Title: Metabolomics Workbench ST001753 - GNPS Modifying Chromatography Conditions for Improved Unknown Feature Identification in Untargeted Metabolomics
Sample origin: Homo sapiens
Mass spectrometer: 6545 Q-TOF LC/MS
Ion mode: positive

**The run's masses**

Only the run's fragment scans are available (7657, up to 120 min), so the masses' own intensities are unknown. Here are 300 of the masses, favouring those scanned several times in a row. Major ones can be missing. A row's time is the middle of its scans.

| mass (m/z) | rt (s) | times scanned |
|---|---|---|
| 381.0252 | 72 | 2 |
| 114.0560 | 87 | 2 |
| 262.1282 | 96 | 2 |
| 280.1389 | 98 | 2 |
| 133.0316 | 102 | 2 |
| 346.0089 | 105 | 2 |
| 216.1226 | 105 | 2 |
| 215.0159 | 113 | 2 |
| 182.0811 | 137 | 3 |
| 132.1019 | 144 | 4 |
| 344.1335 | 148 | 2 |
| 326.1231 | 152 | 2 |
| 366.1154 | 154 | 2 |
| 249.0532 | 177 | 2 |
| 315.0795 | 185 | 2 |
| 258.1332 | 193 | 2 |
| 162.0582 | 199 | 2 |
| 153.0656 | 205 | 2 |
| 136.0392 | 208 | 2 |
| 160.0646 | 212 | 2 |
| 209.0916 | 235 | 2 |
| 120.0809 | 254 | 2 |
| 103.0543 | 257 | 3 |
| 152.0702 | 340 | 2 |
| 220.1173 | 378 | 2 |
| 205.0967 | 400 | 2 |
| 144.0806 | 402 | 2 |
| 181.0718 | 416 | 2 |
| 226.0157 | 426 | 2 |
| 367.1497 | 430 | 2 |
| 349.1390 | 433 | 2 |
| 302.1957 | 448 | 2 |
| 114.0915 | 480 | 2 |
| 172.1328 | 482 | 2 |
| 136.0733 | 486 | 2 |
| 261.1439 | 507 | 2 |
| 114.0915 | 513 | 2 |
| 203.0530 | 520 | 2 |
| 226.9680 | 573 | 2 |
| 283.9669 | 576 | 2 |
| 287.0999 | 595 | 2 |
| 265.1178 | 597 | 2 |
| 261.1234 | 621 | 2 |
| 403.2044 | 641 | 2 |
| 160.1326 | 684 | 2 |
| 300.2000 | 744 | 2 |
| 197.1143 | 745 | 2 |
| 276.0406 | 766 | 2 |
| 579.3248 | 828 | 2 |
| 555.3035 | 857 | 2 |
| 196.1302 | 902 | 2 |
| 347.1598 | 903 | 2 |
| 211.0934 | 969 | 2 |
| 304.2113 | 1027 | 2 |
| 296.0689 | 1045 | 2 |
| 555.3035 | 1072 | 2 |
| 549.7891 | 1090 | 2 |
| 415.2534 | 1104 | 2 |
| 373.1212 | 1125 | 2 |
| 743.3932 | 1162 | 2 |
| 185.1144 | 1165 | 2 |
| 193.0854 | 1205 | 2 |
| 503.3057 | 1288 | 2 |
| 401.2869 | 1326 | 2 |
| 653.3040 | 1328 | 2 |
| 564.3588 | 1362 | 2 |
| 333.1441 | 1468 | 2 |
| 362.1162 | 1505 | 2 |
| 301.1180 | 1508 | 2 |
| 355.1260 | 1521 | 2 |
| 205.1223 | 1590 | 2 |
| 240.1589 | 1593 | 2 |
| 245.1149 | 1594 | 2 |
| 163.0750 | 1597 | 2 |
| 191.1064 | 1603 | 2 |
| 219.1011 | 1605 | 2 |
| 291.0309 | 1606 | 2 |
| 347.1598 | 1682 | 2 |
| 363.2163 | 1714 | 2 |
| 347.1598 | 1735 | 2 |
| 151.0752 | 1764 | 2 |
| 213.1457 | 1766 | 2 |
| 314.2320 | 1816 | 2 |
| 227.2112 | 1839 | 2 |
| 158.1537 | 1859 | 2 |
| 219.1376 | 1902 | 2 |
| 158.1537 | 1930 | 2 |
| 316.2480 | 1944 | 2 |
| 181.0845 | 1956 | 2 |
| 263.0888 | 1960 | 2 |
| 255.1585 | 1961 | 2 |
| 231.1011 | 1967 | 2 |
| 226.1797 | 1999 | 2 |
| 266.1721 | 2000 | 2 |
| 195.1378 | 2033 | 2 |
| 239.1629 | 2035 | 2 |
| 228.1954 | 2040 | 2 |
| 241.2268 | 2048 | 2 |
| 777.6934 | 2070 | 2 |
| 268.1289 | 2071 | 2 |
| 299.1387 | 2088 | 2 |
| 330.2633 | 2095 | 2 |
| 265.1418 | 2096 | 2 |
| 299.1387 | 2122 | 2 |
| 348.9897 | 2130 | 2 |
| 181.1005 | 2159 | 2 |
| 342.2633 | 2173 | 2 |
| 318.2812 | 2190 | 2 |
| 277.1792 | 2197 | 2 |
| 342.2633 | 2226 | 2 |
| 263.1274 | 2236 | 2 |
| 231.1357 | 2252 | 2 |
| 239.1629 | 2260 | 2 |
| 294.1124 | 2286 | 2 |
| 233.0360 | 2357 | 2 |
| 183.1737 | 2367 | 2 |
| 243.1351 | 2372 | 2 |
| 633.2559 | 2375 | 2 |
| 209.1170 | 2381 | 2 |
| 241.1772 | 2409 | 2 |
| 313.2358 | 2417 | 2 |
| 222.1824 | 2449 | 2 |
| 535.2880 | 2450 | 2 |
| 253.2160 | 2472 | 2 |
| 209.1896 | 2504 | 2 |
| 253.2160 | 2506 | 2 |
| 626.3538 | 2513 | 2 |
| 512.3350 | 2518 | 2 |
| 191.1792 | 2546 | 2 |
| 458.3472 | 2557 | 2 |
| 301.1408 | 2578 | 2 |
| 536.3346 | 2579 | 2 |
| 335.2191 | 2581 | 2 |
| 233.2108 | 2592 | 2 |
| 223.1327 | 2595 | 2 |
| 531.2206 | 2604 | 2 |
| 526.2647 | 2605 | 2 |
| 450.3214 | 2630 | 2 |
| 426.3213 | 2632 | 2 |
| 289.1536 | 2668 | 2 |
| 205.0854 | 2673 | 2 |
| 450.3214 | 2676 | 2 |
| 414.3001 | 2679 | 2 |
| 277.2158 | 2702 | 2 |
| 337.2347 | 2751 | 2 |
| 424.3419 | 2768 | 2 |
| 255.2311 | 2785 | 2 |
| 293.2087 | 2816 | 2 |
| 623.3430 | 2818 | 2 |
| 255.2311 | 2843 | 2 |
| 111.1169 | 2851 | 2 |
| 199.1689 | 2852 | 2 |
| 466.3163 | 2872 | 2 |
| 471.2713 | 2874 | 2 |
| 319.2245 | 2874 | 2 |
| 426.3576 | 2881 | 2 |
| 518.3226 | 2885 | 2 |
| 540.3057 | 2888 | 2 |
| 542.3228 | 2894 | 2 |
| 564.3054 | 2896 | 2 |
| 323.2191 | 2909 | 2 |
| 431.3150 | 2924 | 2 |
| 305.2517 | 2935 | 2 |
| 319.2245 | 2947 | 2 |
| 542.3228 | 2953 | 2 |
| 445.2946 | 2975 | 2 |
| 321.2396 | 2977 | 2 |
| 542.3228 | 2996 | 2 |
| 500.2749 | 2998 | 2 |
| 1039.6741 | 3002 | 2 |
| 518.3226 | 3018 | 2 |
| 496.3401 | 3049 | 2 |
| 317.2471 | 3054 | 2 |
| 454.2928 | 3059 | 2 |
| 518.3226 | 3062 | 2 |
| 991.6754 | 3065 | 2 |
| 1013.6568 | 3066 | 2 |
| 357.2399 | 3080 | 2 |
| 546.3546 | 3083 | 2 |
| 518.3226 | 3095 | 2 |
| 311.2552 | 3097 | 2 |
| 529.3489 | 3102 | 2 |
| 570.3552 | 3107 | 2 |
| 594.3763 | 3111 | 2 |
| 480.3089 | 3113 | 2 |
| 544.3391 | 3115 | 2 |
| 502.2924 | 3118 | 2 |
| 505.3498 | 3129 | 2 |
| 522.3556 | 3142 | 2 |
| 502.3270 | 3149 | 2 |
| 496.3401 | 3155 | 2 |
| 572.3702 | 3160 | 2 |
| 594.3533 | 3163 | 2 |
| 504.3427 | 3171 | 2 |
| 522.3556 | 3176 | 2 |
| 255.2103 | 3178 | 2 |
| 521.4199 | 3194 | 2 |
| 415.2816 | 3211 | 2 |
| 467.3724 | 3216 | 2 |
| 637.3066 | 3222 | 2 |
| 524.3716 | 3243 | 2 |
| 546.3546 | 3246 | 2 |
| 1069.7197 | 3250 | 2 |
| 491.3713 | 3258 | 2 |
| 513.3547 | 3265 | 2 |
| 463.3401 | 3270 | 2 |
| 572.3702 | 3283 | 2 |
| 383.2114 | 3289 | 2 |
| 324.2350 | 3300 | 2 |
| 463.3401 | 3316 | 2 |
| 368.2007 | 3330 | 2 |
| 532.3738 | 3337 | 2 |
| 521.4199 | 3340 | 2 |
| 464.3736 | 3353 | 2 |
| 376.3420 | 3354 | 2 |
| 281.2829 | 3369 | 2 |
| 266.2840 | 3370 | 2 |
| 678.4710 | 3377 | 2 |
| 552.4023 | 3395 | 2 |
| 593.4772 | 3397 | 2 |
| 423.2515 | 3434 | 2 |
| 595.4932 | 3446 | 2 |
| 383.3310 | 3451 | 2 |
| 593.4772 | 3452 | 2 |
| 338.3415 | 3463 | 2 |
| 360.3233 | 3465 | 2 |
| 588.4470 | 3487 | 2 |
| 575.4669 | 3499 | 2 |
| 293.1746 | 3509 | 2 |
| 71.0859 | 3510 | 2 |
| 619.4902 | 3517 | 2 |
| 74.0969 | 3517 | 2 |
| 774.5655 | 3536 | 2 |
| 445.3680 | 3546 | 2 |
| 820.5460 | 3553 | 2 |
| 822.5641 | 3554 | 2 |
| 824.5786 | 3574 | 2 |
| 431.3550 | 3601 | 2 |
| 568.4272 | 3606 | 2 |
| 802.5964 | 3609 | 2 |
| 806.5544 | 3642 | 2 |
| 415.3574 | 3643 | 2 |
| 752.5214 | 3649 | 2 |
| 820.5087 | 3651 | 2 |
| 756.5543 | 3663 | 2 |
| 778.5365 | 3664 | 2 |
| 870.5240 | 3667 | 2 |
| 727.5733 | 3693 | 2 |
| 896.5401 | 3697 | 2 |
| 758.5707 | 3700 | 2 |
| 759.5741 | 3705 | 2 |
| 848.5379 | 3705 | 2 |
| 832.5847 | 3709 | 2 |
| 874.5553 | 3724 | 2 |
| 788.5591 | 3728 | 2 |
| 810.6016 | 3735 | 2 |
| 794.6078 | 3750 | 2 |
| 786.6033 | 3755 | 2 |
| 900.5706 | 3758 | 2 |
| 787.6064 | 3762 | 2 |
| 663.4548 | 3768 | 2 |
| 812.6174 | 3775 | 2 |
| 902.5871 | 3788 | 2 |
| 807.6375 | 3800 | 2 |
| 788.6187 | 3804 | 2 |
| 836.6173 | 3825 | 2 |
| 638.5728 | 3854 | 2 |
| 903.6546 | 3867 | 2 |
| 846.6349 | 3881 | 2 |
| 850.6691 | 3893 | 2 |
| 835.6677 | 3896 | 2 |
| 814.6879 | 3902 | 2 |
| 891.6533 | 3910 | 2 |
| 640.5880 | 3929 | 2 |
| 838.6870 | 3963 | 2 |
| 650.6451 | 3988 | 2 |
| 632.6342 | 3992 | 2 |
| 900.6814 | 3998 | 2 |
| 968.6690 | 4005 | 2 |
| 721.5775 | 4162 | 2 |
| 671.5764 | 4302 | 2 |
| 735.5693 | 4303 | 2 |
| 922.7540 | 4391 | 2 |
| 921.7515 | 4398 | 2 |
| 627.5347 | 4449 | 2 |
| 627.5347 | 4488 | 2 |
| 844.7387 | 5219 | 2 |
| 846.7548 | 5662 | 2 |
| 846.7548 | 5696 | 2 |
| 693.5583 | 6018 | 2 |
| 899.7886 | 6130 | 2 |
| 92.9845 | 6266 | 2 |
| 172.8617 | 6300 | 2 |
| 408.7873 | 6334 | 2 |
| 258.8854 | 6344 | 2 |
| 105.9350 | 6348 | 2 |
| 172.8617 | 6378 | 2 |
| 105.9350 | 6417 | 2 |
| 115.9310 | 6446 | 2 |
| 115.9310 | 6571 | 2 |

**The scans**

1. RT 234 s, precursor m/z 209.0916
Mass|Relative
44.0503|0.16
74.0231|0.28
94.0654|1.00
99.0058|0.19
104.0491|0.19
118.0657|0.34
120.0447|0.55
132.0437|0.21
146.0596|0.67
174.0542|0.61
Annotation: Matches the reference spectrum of Kynurenine. Formula C10H12N2O3, ion [M+H]+, structure Nc1ccccc1C(=O)CC(N)C(=O)O. A positional isomer or stereoisomer could give the same spectrum.
Peak formulas, by exact mass:
- 174.0542: C10H8NO2+ (loss of H2O + NH3)
- 146.0596: C9H8NO+ (loss of CH5NO2)
- 132.0437: C8H6NO+ (loss of C2H7NO2)
- 120.0447: C7H6NO+ (piece *C(=O)c1ccccc1N)
- 118.0657: C8H8N+ (loss of C2H5NO3)
- 104.0491: C7H6N+
- 94.0654: C6H8N+ (piece *c1ccccc1N)
- 74.0231: C2H4NO2+
- 44.0503: C2H6N+

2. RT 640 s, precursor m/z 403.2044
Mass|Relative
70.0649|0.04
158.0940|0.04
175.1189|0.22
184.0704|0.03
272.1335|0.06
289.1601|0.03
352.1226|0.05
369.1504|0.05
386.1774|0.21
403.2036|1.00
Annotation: [M+H]+ of C14H26N8O6; a weak lead is Asn-Asn-Arg, NC(=O)CC(N)C(=O)NC(CC(N)=O)C(=O)NC(CCCN=C(N)N)C(=O)O or something close to it. Likely class: Polypeptides.
Peak formulas, by exact mass:
- 403.2036: precursor
- 386.1774: C14H24N7O6+ (loss of NH3)
- 289.1601: C10H21N6O4+
- 184.0704: C7H10N3O3+
- 175.1189: C6H15N4O2+
- 70.0649: C4H8N+

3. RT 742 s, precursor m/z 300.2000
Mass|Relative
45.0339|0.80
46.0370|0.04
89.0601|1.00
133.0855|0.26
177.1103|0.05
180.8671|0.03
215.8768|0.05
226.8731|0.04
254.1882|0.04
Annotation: [M+NH4]+ of C12H26O7, probably Hexaethylene glycol, OCCOCCOCCOCCOCCOCCO.
Peak formulas, by exact mass:
- 133.0855: C6H13O3+ (piece *CCOCCOCCO)
- 89.0601: C4H9O2+ (piece *CCOCCO)
- 45.0339: C2H5O+
Chance of each structure for C12H26O7 [M+NH4]+:
- Hexaethylene glycol, OCCOCCOCCOCCOCCOCCO (0.90)
- other (0.10)

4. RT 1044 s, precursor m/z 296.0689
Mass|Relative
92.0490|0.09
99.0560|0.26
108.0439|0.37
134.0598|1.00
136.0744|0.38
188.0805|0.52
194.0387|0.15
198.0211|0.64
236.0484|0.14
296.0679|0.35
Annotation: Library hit: Acetyl-sulfamethoxazole; C12H13N3O4S; [M+H]+; CC(=O)Nc1ccc(S(=O)(=O)Nc2cc(C)on2)cc1.
Peak formulas, by exact mass:
- 296.0679: precursor
- 236.0484: C10H10N3O2S+ (loss of C2H4O2)
- 198.0211: C8H8NO3S+ (piece *S(=O)(=O)c1ccc(NC(C)=O)cc1)
- 194.0387: C8H8N3OS+
- 188.0805: C10H10N3O+
- 134.0598: C8H8NO+ (piece *c1ccc(NC(C)=O)cc1)
- 108.0439: C6H6NO+
- 99.0560: C4H7N2O+ (piece *Nc1cc(C)on1)
- 92.0490: C6H6N+

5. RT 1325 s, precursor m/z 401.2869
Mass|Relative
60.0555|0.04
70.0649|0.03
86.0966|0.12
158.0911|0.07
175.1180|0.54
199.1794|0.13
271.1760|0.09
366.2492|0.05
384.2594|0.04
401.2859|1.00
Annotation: [M+H]+ of C18H36N6O4: isoleucylleucylarginine, CCC(C)C(N)C(=O)NC(CC(C)C)C(=O)NC(CCCN=C(N)N)C(=O)O, or an isomer much like it. Likely class: Polypeptides.
Peak formulas, by exact mass:
- 401.2859: precursor
- 384.2594: C18H34N5O4+ (loss of NH3)
- 366.2492: C18H32N5O3+ (loss of H2O + NH3)
- 271.1760: C12H23N4O3+
- 199.1794: C11H23N2O+
- 175.1180: C6H15N4O2+
- 86.0966: C5H12N+
- 70.0649: C4H8N+

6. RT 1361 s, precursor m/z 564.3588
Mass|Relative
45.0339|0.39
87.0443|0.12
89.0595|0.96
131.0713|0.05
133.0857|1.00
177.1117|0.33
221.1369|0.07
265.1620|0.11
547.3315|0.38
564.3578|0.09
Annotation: Tentative: dodecaethylene glycol (C24H50O13, [M+NH4]+), OCCOCCOCCOCCOCCOCCOCCOCCOCCOCCOCCOCCO, or a close isomer.
Peak formulas, by exact mass:
- 564.3578: precursor
- 547.3315: C24H51O13+ (loss of NH3)
- 221.1369: C10H21O5+
- 177.1117: C8H17O4+
- 133.0857: C6H13O3+
- 89.0595: C4H9O2+
- 87.0443: C4H7O2+

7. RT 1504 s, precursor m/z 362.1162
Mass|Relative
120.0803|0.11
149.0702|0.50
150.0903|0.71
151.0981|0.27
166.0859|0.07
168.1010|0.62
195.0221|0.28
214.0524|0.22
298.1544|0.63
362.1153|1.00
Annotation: Level 3: C17H19N3O4S | [M+H]+ | Omeprazole sulfone or isomer | COc1ccc2[nH]c(S(=O)(=O)Cc3ncc(C)c(OC)c3C)nc2c1.
Peak formulas, by exact mass:
- 362.1153: precursor
- 298.1544: C17H20N3O2+ (loss of O2S)
- 214.0524: C9H12NO3S+
- 168.1010: C9H14NO2+
- 166.0859: C9H12NO2+
- 151.0981: C9H13NO+•
- 150.0903: C9H12NO+
- 149.0702: C8H9N2O+
- 120.0803: C8H10N+

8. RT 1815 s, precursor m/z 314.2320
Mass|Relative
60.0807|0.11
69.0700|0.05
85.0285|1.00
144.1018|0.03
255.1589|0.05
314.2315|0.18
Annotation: acylcarnitine; CAR 10:1; C17H31NO4; [M+H]+.
Peak formulas, by exact mass:
- 314.2315: precursor
- 255.1589: C14H23O4+ (loss of C3H9N)
- 85.0285: C4H5O2+
- 69.0700: C5H9+
- 60.0807: C3H10N+

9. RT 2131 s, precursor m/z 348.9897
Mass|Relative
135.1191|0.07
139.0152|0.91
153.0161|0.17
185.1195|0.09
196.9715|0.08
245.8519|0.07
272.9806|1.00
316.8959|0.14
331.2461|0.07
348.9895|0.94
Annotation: Tentatively Tris(1-chloro-2-propyl)phosphate, CC(CCl)OP(=O)(OC(C)CCl)OC(C)CCl (C9H18Cl3O4P, [M+Na]+).
Chance of each structure for C9H18Cl3O4P [M+Na]+:
- Tris(1-chloro-2-propyl)phosphate, CC(CCl)OP(=O)(OC(C)CCl)OC(C)CCl (0.53)
- Tris(3-chloropropyl) phosphate, O=P(OCCCCl)(OCCCCl)OCCCCl (0.04)
- 1-chloropropan-2-yl bis(3-chloropropyl) phosphate, CC(CCl)OP(=O)(OCCCCl)OCCCCl (0.04)
- other (0.39)

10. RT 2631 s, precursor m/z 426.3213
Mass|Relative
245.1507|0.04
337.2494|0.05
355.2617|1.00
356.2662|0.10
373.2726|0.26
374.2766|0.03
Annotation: cholic acid, C24H40O5, [M+NH4]+, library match (level 2). SMILES CC(CCC(=O)O)C1CCC2C3C(O)CC4CC(O)CCC4(C)C3CC(O)C12C.
Peak formulas, by exact mass:
- 373.2726: C24H37O3+ (loss of 2 H2O + NH3)
- 355.2617: C24H35O2+

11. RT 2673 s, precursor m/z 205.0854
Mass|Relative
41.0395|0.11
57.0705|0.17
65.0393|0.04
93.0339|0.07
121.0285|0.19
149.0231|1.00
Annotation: [M+H-H2O]+ of C12H14O4, probably Monobutyl phthalate, CCCCOC(=O)c1ccccc1C(=O)O. Likely class: Benzene and substituted derivatives.
Peak formulas, by exact mass:
- 149.0231: C8H5O3+ (piece *C(=O)c1ccccc1C(=O)O)
- 121.0285: C7H5O2+ (piece *c1ccccc1C(=O)O)
- 93.0339: C6H5O+
- 65.0393: C5H5+
- 57.0705: C4H9+ (piece *CCCC)
Chance of each structure for C12H14O4 [M+H-H2O]+:
- Monobutyl phthalate, CCCCOC(=O)c1ccccc1C(=O)O (0.81)
- other (0.19)

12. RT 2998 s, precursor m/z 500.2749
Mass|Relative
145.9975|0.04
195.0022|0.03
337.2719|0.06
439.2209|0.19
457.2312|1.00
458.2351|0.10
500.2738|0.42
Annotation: Tentatively the lipid LPE 18:2 (C23H44NO7P, [M+Na]+).
Peak formulas, by exact mass:
- 500.2738: precursor
- 457.2312: C21H39NaO7P+ (loss of C2H5N)
- 439.2209: C21H37NaO6P+ (loss of C2H7NO)

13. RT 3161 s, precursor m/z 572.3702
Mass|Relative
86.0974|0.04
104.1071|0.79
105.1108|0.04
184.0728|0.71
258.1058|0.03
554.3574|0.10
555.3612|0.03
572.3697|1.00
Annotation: [M+H]+ of LPC 22:4, C30H54NO7P (rule-based lipid annotation). The chain is known only by its carbons and double bonds.
Peak formulas, by exact mass:
- 572.3697: precursor
- 554.3574: C30H53NO6P+ (loss of H2O)
- 184.0728: C5H15NO4P+
- 104.1071: C5H14NO+

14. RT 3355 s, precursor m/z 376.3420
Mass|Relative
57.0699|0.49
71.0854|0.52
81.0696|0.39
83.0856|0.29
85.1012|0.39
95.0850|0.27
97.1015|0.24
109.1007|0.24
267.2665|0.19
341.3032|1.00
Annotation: C21H42O4, [M+NH4]+: MG 18:0 or an isomer (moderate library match).
Peak formulas, by exact mass:
- 341.3032: C21H41O3+ (loss of H2O + NH3)
- 267.2665: C18H35O+
- 109.1007: C8H13+
- 97.1015: C7H13+
- 95.0850: C7H11+
- 85.1012: C6H13+
- 83.0856: C6H11+
- 81.0696: C6H9+
- 71.0854: C5H11+

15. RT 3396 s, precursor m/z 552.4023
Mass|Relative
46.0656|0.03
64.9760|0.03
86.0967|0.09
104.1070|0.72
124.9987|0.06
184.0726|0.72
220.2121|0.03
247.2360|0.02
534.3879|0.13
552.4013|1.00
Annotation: Lipid: LPC 20:0 (C28H58NO7P, [M+H]+). Branching and the place of the chain on the backbone are not determined.
Peak formulas, by exact mass:
- 552.4013: precursor
- 534.3879: C28H57NO6P+ (loss of H2O)
- 184.0726: C5H15NO4P+
- 124.9987: C2H6O4P+
- 104.1070: C5H14NO+
- 86.0967: C5H12N+

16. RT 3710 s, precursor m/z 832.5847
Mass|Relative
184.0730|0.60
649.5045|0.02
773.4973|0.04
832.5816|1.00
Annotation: Lipid: PC 40:7 (C48H82NO8P, [M+H]+).
Peak formulas, by exact mass:
- 832.5816: precursor
- 184.0730: C5H15NO4P+

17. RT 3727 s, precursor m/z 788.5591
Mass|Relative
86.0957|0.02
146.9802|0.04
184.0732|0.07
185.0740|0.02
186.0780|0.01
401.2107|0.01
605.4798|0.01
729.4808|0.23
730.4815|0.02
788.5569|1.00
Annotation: Probably PC O-36:5, C44H80NO7P, as [M+Na]+.
Peak formulas, by exact mass:
- 788.5569: precursor
- 729.4808: C41H71NaO7P+ (loss of C3H9N)
- 86.0957: C5H12N+

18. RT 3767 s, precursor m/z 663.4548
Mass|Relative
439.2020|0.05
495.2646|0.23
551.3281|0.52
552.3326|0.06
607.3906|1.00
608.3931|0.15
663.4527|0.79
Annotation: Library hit: Tris(2,4-di-tert-butylphenyl)phosphate; C42H63O4P; [M+H]+; CC(C)(C)c1ccc(OP(=O)(Oc2ccc(C(C)(C)C)cc2C(C)(C)C)Oc2ccc(C(C)(C)C)cc2C(C)(C)C)c(C(C)(C)C)c1.
Peak formulas, by exact mass:
- 663.4527: precursor
- 607.3906: C38H56O4P+ (loss of C4H8)
- 551.3281: C34H48O4P+
- 495.2646: C30H40O4P+
- 439.2020: C26H32O4P+

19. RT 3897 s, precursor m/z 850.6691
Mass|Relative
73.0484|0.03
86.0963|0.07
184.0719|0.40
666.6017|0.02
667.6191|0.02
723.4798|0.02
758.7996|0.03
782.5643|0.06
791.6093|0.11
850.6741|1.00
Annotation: Level 3: PC O-42:5 | C50H92NO7P | [M+H]+. Sum composition; the individual chains are not resolved.
Peak formulas, by exact mass:
- 850.6741: precursor
- 184.0719: C5H15NO4P+
- 86.0963: C5H12N+

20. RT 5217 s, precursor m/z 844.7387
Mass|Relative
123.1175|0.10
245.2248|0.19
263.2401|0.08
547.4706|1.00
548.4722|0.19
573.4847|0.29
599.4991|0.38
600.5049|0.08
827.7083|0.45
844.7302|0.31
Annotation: Lipid: TG 50:4 (C53H94O6, [M+NH4]+). Sum composition; the individual chains are not resolved.
Peak formulas, by exact mass:
- 844.7302: precursor
- 827.7083: C53H95O6+ (loss of NH3)
- 599.4991: C39H67O4+
- 573.4847: C37H65O4+
- 547.4706: C35H63O4+
- 245.2248: C18H29+
- 123.1175: C9H15+

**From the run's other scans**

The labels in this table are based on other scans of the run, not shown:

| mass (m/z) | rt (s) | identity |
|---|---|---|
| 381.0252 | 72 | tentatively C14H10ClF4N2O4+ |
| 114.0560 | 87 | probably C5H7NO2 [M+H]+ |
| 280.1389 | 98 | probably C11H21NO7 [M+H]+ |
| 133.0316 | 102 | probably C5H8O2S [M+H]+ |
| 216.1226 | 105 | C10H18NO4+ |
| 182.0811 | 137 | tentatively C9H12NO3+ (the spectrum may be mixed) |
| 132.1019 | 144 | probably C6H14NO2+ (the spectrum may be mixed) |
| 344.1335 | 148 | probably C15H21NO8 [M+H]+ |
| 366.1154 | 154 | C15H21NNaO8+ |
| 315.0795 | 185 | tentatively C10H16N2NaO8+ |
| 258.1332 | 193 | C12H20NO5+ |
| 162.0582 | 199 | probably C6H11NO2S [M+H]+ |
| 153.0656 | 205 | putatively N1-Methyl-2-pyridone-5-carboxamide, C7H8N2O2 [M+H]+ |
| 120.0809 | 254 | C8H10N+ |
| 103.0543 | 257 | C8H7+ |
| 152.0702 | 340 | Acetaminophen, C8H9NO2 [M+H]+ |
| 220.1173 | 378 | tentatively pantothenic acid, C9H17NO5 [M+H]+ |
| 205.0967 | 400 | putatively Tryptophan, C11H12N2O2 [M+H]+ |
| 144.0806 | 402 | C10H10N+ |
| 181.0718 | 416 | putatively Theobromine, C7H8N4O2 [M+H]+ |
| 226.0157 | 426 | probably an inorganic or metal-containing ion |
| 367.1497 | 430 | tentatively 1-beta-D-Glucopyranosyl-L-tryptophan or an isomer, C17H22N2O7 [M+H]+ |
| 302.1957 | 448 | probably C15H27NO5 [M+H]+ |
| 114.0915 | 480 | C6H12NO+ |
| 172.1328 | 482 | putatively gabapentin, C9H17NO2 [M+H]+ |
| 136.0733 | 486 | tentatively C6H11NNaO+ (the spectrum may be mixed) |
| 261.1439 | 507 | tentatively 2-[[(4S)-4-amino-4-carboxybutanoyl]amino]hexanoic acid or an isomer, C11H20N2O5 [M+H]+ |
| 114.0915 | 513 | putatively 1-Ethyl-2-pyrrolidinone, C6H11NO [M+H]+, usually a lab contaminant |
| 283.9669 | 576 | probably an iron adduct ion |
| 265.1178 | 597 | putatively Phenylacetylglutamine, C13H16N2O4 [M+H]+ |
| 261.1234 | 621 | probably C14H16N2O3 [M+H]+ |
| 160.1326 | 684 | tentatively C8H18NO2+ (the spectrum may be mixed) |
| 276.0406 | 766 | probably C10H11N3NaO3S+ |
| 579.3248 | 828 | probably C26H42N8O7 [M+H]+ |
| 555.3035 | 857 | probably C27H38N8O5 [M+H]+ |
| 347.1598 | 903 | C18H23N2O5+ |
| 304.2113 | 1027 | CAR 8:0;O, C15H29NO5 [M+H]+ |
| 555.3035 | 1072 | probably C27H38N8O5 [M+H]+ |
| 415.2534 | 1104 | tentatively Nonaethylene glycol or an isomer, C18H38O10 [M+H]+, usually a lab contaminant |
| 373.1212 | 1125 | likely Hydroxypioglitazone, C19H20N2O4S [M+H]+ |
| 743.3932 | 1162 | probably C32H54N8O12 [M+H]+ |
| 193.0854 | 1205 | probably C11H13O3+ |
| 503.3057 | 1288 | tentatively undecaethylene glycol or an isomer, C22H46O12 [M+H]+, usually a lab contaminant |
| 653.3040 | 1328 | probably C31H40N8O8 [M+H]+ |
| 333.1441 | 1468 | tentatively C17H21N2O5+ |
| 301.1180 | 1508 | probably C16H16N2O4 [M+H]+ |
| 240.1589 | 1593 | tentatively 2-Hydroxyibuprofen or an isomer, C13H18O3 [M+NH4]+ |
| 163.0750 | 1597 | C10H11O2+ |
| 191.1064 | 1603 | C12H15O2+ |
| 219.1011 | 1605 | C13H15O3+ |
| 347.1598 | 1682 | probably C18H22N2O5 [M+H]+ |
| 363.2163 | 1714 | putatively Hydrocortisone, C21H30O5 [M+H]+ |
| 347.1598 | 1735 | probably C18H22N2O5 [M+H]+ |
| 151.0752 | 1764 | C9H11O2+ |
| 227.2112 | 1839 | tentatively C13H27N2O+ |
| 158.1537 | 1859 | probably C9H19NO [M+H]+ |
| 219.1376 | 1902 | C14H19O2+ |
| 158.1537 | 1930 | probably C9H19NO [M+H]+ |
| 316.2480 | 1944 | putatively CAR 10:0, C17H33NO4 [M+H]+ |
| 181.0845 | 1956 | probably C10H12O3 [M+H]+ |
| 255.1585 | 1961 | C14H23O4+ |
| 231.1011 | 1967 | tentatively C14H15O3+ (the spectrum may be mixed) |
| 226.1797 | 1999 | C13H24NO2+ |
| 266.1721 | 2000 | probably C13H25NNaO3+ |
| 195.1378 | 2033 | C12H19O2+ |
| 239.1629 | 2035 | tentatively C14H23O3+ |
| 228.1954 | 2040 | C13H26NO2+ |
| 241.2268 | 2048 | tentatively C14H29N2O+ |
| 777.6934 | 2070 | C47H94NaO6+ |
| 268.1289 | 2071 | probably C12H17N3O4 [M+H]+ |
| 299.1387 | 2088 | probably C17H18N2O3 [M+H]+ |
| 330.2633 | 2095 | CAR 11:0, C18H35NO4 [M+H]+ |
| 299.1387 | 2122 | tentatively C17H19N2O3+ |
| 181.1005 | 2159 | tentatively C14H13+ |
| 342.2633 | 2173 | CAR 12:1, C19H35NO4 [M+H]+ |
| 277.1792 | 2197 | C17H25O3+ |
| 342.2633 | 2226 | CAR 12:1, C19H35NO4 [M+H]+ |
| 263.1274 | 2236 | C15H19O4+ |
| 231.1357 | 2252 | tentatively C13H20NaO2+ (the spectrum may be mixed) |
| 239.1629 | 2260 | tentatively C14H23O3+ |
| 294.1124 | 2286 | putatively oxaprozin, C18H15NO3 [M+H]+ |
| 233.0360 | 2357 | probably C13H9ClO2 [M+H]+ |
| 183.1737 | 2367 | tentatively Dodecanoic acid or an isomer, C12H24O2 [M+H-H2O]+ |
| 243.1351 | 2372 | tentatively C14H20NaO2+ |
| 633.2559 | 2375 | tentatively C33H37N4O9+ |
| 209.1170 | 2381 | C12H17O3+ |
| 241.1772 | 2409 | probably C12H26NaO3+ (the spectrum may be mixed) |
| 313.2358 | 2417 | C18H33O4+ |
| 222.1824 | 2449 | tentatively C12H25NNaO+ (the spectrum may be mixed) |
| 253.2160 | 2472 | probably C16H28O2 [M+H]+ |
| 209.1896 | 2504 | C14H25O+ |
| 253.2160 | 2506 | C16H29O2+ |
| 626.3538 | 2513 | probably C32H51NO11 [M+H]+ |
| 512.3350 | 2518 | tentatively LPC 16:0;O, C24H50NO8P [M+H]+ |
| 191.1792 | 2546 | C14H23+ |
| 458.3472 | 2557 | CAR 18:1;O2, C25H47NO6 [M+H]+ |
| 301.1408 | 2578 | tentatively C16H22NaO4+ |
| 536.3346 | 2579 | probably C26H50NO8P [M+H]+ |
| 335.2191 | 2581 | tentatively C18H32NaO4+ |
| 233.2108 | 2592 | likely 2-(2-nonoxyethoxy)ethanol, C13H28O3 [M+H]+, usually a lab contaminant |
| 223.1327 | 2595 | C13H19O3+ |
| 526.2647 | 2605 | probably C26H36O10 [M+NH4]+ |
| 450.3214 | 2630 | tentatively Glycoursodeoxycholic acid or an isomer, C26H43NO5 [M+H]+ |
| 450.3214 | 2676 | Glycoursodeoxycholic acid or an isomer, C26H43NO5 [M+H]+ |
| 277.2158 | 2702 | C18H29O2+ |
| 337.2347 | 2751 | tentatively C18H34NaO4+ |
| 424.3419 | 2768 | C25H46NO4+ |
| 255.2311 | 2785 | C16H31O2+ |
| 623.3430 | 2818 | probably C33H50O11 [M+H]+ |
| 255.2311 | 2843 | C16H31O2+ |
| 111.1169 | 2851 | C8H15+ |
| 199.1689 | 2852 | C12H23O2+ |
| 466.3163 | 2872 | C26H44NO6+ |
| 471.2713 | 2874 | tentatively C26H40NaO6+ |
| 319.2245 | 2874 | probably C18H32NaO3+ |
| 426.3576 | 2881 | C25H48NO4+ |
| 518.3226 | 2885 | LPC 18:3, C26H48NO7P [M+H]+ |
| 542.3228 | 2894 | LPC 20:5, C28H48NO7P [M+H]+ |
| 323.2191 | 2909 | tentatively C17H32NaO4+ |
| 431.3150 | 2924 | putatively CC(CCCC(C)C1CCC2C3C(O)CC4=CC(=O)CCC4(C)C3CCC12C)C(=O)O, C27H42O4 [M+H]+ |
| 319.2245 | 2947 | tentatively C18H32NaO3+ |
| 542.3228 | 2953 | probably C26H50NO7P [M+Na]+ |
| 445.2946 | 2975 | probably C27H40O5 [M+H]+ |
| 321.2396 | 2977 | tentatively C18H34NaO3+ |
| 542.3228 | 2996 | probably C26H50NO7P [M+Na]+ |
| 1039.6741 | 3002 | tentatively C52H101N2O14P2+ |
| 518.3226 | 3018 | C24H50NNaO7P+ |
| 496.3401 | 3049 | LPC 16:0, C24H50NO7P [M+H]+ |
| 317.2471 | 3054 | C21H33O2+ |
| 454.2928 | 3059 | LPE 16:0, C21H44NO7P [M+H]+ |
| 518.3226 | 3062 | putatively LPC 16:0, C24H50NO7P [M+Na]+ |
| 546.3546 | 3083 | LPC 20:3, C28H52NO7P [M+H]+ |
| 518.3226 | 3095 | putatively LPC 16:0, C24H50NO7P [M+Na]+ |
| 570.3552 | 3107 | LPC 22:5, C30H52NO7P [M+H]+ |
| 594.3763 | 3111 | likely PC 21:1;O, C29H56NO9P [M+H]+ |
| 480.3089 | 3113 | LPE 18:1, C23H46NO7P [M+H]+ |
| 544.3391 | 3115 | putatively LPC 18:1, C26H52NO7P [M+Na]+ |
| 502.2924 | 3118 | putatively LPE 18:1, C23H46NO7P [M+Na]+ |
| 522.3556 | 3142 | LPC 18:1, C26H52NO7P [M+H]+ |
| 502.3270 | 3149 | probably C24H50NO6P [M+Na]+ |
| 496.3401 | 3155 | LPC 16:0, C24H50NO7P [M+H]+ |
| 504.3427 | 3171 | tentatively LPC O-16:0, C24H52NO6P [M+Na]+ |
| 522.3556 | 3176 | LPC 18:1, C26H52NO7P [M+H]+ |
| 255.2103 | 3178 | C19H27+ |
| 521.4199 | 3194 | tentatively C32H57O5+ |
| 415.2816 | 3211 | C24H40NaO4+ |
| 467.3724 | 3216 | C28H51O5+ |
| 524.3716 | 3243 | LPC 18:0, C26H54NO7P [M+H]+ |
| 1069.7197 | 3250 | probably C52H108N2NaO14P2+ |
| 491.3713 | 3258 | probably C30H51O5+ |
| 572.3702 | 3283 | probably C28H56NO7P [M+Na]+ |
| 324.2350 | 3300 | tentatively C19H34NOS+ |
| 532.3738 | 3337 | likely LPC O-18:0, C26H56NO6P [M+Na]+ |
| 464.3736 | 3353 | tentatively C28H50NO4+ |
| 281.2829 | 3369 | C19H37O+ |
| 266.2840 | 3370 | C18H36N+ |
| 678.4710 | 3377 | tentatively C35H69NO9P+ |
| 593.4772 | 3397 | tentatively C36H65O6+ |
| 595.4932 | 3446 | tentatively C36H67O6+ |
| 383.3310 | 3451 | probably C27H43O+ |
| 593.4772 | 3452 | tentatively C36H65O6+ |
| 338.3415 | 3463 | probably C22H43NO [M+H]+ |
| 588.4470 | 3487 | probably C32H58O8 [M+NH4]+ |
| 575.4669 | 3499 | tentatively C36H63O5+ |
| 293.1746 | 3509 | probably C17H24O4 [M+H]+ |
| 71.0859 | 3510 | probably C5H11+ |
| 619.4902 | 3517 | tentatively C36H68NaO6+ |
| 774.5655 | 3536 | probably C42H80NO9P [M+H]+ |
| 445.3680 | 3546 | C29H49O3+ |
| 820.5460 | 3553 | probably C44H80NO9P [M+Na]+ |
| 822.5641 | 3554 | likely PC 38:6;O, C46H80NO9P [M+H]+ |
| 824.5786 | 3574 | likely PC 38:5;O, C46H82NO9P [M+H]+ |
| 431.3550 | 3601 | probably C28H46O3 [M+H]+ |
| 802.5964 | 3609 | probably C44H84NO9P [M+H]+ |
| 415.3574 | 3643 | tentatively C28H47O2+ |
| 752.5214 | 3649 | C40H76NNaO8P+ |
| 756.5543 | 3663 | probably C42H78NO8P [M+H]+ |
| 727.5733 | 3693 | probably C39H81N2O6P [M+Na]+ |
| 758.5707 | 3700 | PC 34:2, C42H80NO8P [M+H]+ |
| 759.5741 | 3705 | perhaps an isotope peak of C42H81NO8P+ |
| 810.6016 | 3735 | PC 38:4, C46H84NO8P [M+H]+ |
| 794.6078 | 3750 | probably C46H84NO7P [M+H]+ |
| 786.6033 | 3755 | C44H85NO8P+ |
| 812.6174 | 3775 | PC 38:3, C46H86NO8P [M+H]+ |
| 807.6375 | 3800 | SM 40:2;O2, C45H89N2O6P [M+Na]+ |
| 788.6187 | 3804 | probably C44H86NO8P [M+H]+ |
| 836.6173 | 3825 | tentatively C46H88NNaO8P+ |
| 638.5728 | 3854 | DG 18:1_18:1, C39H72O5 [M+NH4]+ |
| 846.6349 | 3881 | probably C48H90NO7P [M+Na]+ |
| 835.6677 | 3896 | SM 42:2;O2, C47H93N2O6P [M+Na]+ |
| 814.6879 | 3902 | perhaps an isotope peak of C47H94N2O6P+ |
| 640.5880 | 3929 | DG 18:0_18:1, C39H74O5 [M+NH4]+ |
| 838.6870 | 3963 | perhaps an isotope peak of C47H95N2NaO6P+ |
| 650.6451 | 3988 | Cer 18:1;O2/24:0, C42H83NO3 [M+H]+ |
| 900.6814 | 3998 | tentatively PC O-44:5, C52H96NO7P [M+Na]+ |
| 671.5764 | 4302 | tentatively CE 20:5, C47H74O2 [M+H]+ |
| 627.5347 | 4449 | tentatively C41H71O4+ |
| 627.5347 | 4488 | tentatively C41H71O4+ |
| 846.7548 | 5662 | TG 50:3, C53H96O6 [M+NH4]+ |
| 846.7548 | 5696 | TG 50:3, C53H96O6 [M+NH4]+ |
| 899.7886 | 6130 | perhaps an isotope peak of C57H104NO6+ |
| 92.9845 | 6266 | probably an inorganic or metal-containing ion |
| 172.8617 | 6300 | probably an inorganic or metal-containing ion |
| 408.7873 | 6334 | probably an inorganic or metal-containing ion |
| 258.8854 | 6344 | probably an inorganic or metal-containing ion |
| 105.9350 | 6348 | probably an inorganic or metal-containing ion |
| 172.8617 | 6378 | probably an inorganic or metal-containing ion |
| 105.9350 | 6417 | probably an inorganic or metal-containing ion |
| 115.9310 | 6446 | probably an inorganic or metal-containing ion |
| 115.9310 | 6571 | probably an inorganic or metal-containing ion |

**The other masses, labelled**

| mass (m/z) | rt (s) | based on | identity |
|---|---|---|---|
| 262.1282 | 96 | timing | probably [M+H-H2O]+ of the molecule that gives 280.1389 (C11H21NO7) |
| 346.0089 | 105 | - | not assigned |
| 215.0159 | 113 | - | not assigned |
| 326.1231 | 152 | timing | probably [M+H-H2O]+ of the molecule that gives 344.1335 (C15H21NO8) |
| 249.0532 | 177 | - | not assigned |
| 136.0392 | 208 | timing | probably [M+H-NH3]+ of the molecule that gives 153.0656 (putatively N1-Methyl-2-pyridone-5-carboxamide) |
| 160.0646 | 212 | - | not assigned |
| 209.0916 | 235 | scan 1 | putatively Kynurenine, C10H12N2O3 [M+H]+ |
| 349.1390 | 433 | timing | probably [M+H-H2O]+ of the molecule that gives 367.1497 (tentatively 1-beta-D-Glucopyranosyl-L-tryptophan or an isomer) |
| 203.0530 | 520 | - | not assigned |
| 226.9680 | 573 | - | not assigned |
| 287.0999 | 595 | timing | probably [M+Na]+ of the molecule that gives 265.1178 (putatively Phenylacetylglutamine) |
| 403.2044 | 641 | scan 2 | tentatively Asn-Asn-Arg or an isomer, C14H26N8O6 [M+H]+ |
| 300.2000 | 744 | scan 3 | likely Hexaethylene glycol, C12H26O7 [M+NH4]+, usually a lab contaminant |
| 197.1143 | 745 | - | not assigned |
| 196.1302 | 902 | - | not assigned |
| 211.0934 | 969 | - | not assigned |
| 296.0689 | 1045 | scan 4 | putatively Acetyl-sulfamethoxazole, C12H13N3O4S [M+H]+ |
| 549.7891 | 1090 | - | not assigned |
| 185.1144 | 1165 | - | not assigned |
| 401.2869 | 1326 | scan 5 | isoleucylleucylarginine or an isomer, C18H36N6O4 [M+H]+ |
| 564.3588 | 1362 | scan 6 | tentatively dodecaethylene glycol or an isomer, C24H50O13 [M+NH4]+, usually a lab contaminant |
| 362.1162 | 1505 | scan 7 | tentatively Omeprazole sulfone or an isomer, C17H19N3O4S [M+H]+ |
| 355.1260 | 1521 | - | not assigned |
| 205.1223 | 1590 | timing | probably [M+H-H2O]+ of the molecule that gives 240.1589 (tentatively 2-Hydroxyibuprofen or an isomer) |
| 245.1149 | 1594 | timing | probably [M+Na]+ of the molecule that gives 240.1589 (tentatively 2-Hydroxyibuprofen or an isomer) |
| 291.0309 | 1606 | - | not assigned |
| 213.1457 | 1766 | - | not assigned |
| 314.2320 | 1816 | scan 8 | CAR 10:1, C17H31NO4 [M+H]+ |
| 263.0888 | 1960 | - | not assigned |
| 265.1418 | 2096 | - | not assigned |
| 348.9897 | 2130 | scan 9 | tentatively Tris(1-chloro-2-propyl)phosphate, C9H18Cl3O4P [M+Na]+, usually a lab contaminant |
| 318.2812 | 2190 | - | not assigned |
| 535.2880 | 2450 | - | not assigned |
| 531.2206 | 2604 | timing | probably [M+Na]+ of the molecule that gives 526.2647 (C26H36O10) |
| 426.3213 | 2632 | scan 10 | putatively cholic acid, C24H40O5 [M+NH4]+ |
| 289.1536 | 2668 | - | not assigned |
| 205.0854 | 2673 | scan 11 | likely Monobutyl phthalate, C12H14O4 [M+H-H2O]+, usually a lab contaminant |
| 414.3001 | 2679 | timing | probably [M+H-2H2O]+ of the molecule that gives 450.3214 (Glycoursodeoxycholic acid or an isomer) |
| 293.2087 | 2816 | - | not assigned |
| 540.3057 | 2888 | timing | probably [M+Na]+ of the molecule that gives 518.3226 (LPC 18:3) |
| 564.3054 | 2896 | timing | probably [M+Na]+ of the molecule that gives 542.3228 (LPC 20:5) |
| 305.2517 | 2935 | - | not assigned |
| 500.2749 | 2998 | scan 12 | tentatively LPE 18:2, C23H44NO7P [M+Na]+ |
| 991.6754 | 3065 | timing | probably [2M+H]+ of the molecule that gives 518.3226 (putatively LPC 16:0) |
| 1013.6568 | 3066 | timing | probably [2M+Na]+ of the molecule that gives 518.3226 (putatively LPC 16:0) |
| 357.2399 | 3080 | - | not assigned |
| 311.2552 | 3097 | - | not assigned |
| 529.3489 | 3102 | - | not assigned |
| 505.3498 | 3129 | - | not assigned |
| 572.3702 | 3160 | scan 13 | LPC 22:4, C30H54NO7P [M+H]+ |
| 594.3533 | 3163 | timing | probably [M+Na]+ of the molecule that gives 572.3702 (LPC 22:4) |
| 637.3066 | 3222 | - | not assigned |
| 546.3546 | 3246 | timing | probably [M+Na]+ of the molecule that gives 524.3716 (LPC 18:0) |
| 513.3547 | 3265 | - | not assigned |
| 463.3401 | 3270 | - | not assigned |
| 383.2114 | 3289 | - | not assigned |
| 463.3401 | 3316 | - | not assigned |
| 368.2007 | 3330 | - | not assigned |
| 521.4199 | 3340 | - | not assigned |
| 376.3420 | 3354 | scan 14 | tentatively MG 18:0 or an isomer, C21H42O4 [M+NH4]+ |
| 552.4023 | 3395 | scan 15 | LPC 20:0, C28H58NO7P [M+H]+ |
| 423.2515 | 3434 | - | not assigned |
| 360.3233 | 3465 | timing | probably [M+Na]+ of the molecule that gives 338.3415 (C22H43NO) |
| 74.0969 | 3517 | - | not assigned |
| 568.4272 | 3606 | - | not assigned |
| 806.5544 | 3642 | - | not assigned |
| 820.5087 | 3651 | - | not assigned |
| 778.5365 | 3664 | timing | probably [M+Na]+ of the molecule that gives 756.5543 (C42H78NO8P) |
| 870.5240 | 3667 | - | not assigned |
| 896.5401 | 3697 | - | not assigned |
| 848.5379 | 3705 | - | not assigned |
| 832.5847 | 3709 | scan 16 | PC 40:7, C48H82NO8P [M+H]+ |
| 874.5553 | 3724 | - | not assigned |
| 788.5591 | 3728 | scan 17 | likely PC O-36:5, C44H80NO7P [M+Na]+ |
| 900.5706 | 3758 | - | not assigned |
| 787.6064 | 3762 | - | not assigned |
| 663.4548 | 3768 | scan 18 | putatively Tris(2,4-di-tert-butylphenyl)phosphate, C42H63O4P [M+H]+, usually a lab contaminant |
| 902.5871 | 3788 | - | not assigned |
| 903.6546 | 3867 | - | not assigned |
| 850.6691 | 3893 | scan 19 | PC O-42:5, C50H92NO7P [M+H]+ |
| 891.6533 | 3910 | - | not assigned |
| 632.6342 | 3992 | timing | probably [M+H-H2O]+ of the molecule that gives 650.6451 (Cer 18:1;O2/24:0) |
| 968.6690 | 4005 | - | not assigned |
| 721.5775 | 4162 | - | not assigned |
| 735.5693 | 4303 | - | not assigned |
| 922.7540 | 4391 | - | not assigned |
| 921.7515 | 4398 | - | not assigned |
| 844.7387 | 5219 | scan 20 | TG 50:4, C53H94O6 [M+NH4]+ |
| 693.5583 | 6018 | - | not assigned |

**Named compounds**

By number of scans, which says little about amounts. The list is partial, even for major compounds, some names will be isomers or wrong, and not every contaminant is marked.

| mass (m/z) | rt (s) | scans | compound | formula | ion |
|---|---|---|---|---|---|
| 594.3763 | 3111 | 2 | likely PC 21:1;O | C29H56NO9P | [M+H]+ |
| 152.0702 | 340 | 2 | Acetaminophen | C8H9NO2 | [M+H]+ |
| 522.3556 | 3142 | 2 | LPC 18:1 | C26H52NO7P | [M+H]+ |
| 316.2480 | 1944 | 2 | putatively CAR 10:0 | C17H33NO4 | [M+H]+ |
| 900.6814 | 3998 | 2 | tentatively PC O-44:5 | C52H96NO7P | [M+Na]+ |
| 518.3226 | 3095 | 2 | putatively LPC 16:0 | C24H50NO7P | [M+Na]+ |
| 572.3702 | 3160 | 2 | LPC 22:4 | C30H54NO7P | [M+H]+ |
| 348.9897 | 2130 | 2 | tentatively Tris(1-chloro-2-propyl)phosphate, usually a lab contaminant | C9H18Cl3O4P | [M+Na]+ |
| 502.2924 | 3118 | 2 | putatively LPE 18:1 | C23H46NO7P | [M+Na]+ |
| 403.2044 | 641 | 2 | tentatively Asn-Asn-Arg or an isomer | C14H26N8O6 | [M+H]+ |
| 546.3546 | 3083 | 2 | LPC 20:3 | C28H52NO7P | [M+H]+ |
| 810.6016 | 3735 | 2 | PC 38:4 | C46H84NO8P | [M+H]+ |
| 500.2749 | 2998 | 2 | tentatively LPE 18:2 | C23H44NO7P | [M+Na]+ |
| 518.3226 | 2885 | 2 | LPC 18:3 | C26H48NO7P | [M+H]+ |
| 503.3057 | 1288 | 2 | tentatively undecaethylene glycol or an isomer, usually a lab contaminant | C22H46O12 | [M+H]+ |
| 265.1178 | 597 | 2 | putatively Phenylacetylglutamine | C13H16N2O4 | [M+H]+ |
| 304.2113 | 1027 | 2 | CAR 8:0;O | C15H29NO5 | [M+H]+ |
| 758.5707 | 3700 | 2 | PC 34:2 | C42H80NO8P | [M+H]+ |
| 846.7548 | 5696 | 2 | TG 50:3 | C53H96O6 | [M+NH4]+ |
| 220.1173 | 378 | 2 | tentatively pantothenic acid | C9H17NO5 | [M+H]+ |
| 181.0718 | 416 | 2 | putatively Theobromine | C7H8N4O2 | [M+H]+ |
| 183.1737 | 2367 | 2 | tentatively Dodecanoic acid or an isomer | C12H24O2 | [M+H-H2O]+ |
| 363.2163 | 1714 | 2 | putatively Hydrocortisone | C21H30O5 | [M+H]+ |
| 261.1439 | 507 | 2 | tentatively 2-[[(4S)-4-amino-4-carboxybutanoyl]amino]hexanoic acid or an isomer | C11H20N2O5 | [M+H]+ |
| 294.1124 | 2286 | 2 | putatively oxaprozin | C18H15NO3 | [M+H]+ |
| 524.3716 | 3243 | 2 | LPC 18:0 | C26H54NO7P | [M+H]+ |
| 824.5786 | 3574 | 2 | likely PC 38:5;O | C46H82NO9P | [M+H]+ |
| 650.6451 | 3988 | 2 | Cer 18:1;O2/24:0 | C42H83NO3 | [M+H]+ |
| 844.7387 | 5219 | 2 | TG 50:4 | C53H94O6 | [M+NH4]+ |
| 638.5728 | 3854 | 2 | DG 18:1_18:1 | C39H72O5 | [M+NH4]+ |
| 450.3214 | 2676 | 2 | Glycoursodeoxycholic acid or an isomer | C26H43NO5 | [M+H]+ |
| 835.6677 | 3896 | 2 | SM 42:2;O2 | C47H93N2O6P | [M+Na]+ |
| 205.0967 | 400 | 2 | putatively Tryptophan | C11H12N2O2 | [M+H]+ |
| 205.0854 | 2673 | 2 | likely Monobutyl phthalate, usually a lab contaminant | C12H14O4 | [M+H-H2O]+ |
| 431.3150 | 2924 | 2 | putatively CC(CCCC(C)C1CCC2C3C(O)CC4=CC(=O)CCC4(C)C3CCC12C)C(=O)O | C27H42O4 | [M+H]+ |
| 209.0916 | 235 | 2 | putatively Kynurenine | C10H12N2O3 | [M+H]+ |
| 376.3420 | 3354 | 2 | tentatively MG 18:0 or an isomer | C21H42O4 | [M+NH4]+ |
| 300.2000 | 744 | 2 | likely Hexaethylene glycol, usually a lab contaminant | C12H26O7 | [M+NH4]+ |
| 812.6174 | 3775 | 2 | PC 38:3 | C46H86NO8P | [M+H]+ |
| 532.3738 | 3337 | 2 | likely LPC O-18:0 | C26H56NO6P | [M+Na]+ |
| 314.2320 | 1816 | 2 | CAR 10:1 | C17H31NO4 | [M+H]+ |
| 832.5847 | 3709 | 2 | PC 40:7 | C48H82NO8P | [M+H]+ |
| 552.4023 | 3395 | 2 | LPC 20:0 | C28H58NO7P | [M+H]+ |
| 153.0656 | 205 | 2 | putatively N1-Methyl-2-pyridone-5-carboxamide | C7H8N2O2 | [M+H]+ |
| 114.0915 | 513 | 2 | putatively 1-Ethyl-2-pyrrolidinone, usually a lab contaminant | C6H11NO | [M+H]+ |
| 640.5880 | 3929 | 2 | DG 18:0_18:1 | C39H74O5 | [M+NH4]+ |
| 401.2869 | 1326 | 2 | isoleucylleucylarginine or an isomer | C18H36N6O4 | [M+H]+ |
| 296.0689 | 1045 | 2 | putatively Acetyl-sulfamethoxazole | C12H13N3O4S | [M+H]+ |
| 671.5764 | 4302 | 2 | tentatively CE 20:5 | C47H74O2 | [M+H]+ |
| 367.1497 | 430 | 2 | tentatively 1-beta-D-Glucopyranosyl-L-tryptophan or an isomer | C17H22N2O7 | [M+H]+ |
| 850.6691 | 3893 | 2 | PC O-42:5 | C50H92NO7P | [M+H]+ |
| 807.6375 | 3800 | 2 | SM 40:2;O2 | C45H89N2O6P | [M+Na]+ |
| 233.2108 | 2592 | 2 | likely 2-(2-nonoxyethoxy)ethanol, usually a lab contaminant | C13H28O3 | [M+H]+ |
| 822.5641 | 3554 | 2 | likely PC 38:6;O | C46H80NO9P | [M+H]+ |
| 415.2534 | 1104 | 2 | tentatively Nonaethylene glycol or an isomer, usually a lab contaminant | C18H38O10 | [M+H]+ |
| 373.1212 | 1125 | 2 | likely Hydroxypioglitazone | C19H20N2O4S | [M+H]+ |
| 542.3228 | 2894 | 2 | LPC 20:5 | C28H48NO7P | [M+H]+ |
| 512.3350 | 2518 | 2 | tentatively LPC 16:0;O | C24H50NO8P | [M+H]+ |
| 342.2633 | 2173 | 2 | CAR 12:1 | C19H35NO4 | [M+H]+ |
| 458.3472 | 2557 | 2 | CAR 18:1;O2 | C25H47NO6 | [M+H]+ |
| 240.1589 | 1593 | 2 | tentatively 2-Hydroxyibuprofen or an isomer | C13H18O3 | [M+NH4]+ |
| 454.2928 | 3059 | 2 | LPE 16:0 | C21H44NO7P | [M+H]+ |
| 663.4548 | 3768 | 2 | putatively Tris(2,4-di-tert-butylphenyl)phosphate, usually a lab contaminant | C42H63O4P | [M+H]+ |
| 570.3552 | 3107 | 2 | LPC 22:5 | C30H52NO7P | [M+H]+ |
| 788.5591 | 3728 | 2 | likely PC O-36:5 | C44H80NO7P | [M+Na]+ |
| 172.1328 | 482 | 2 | putatively gabapentin | C9H17NO2 | [M+H]+ |
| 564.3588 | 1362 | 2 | tentatively dodecaethylene glycol or an isomer, usually a lab contaminant | C24H50O13 | [M+NH4]+ |
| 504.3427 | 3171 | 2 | tentatively LPC O-16:0 | C24H52NO6P | [M+Na]+ |
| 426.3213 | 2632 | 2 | putatively cholic acid | C24H40O5 | [M+NH4]+ |
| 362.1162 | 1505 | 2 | tentatively Omeprazole sulfone or an isomer | C17H19N3O4S | [M+H]+ |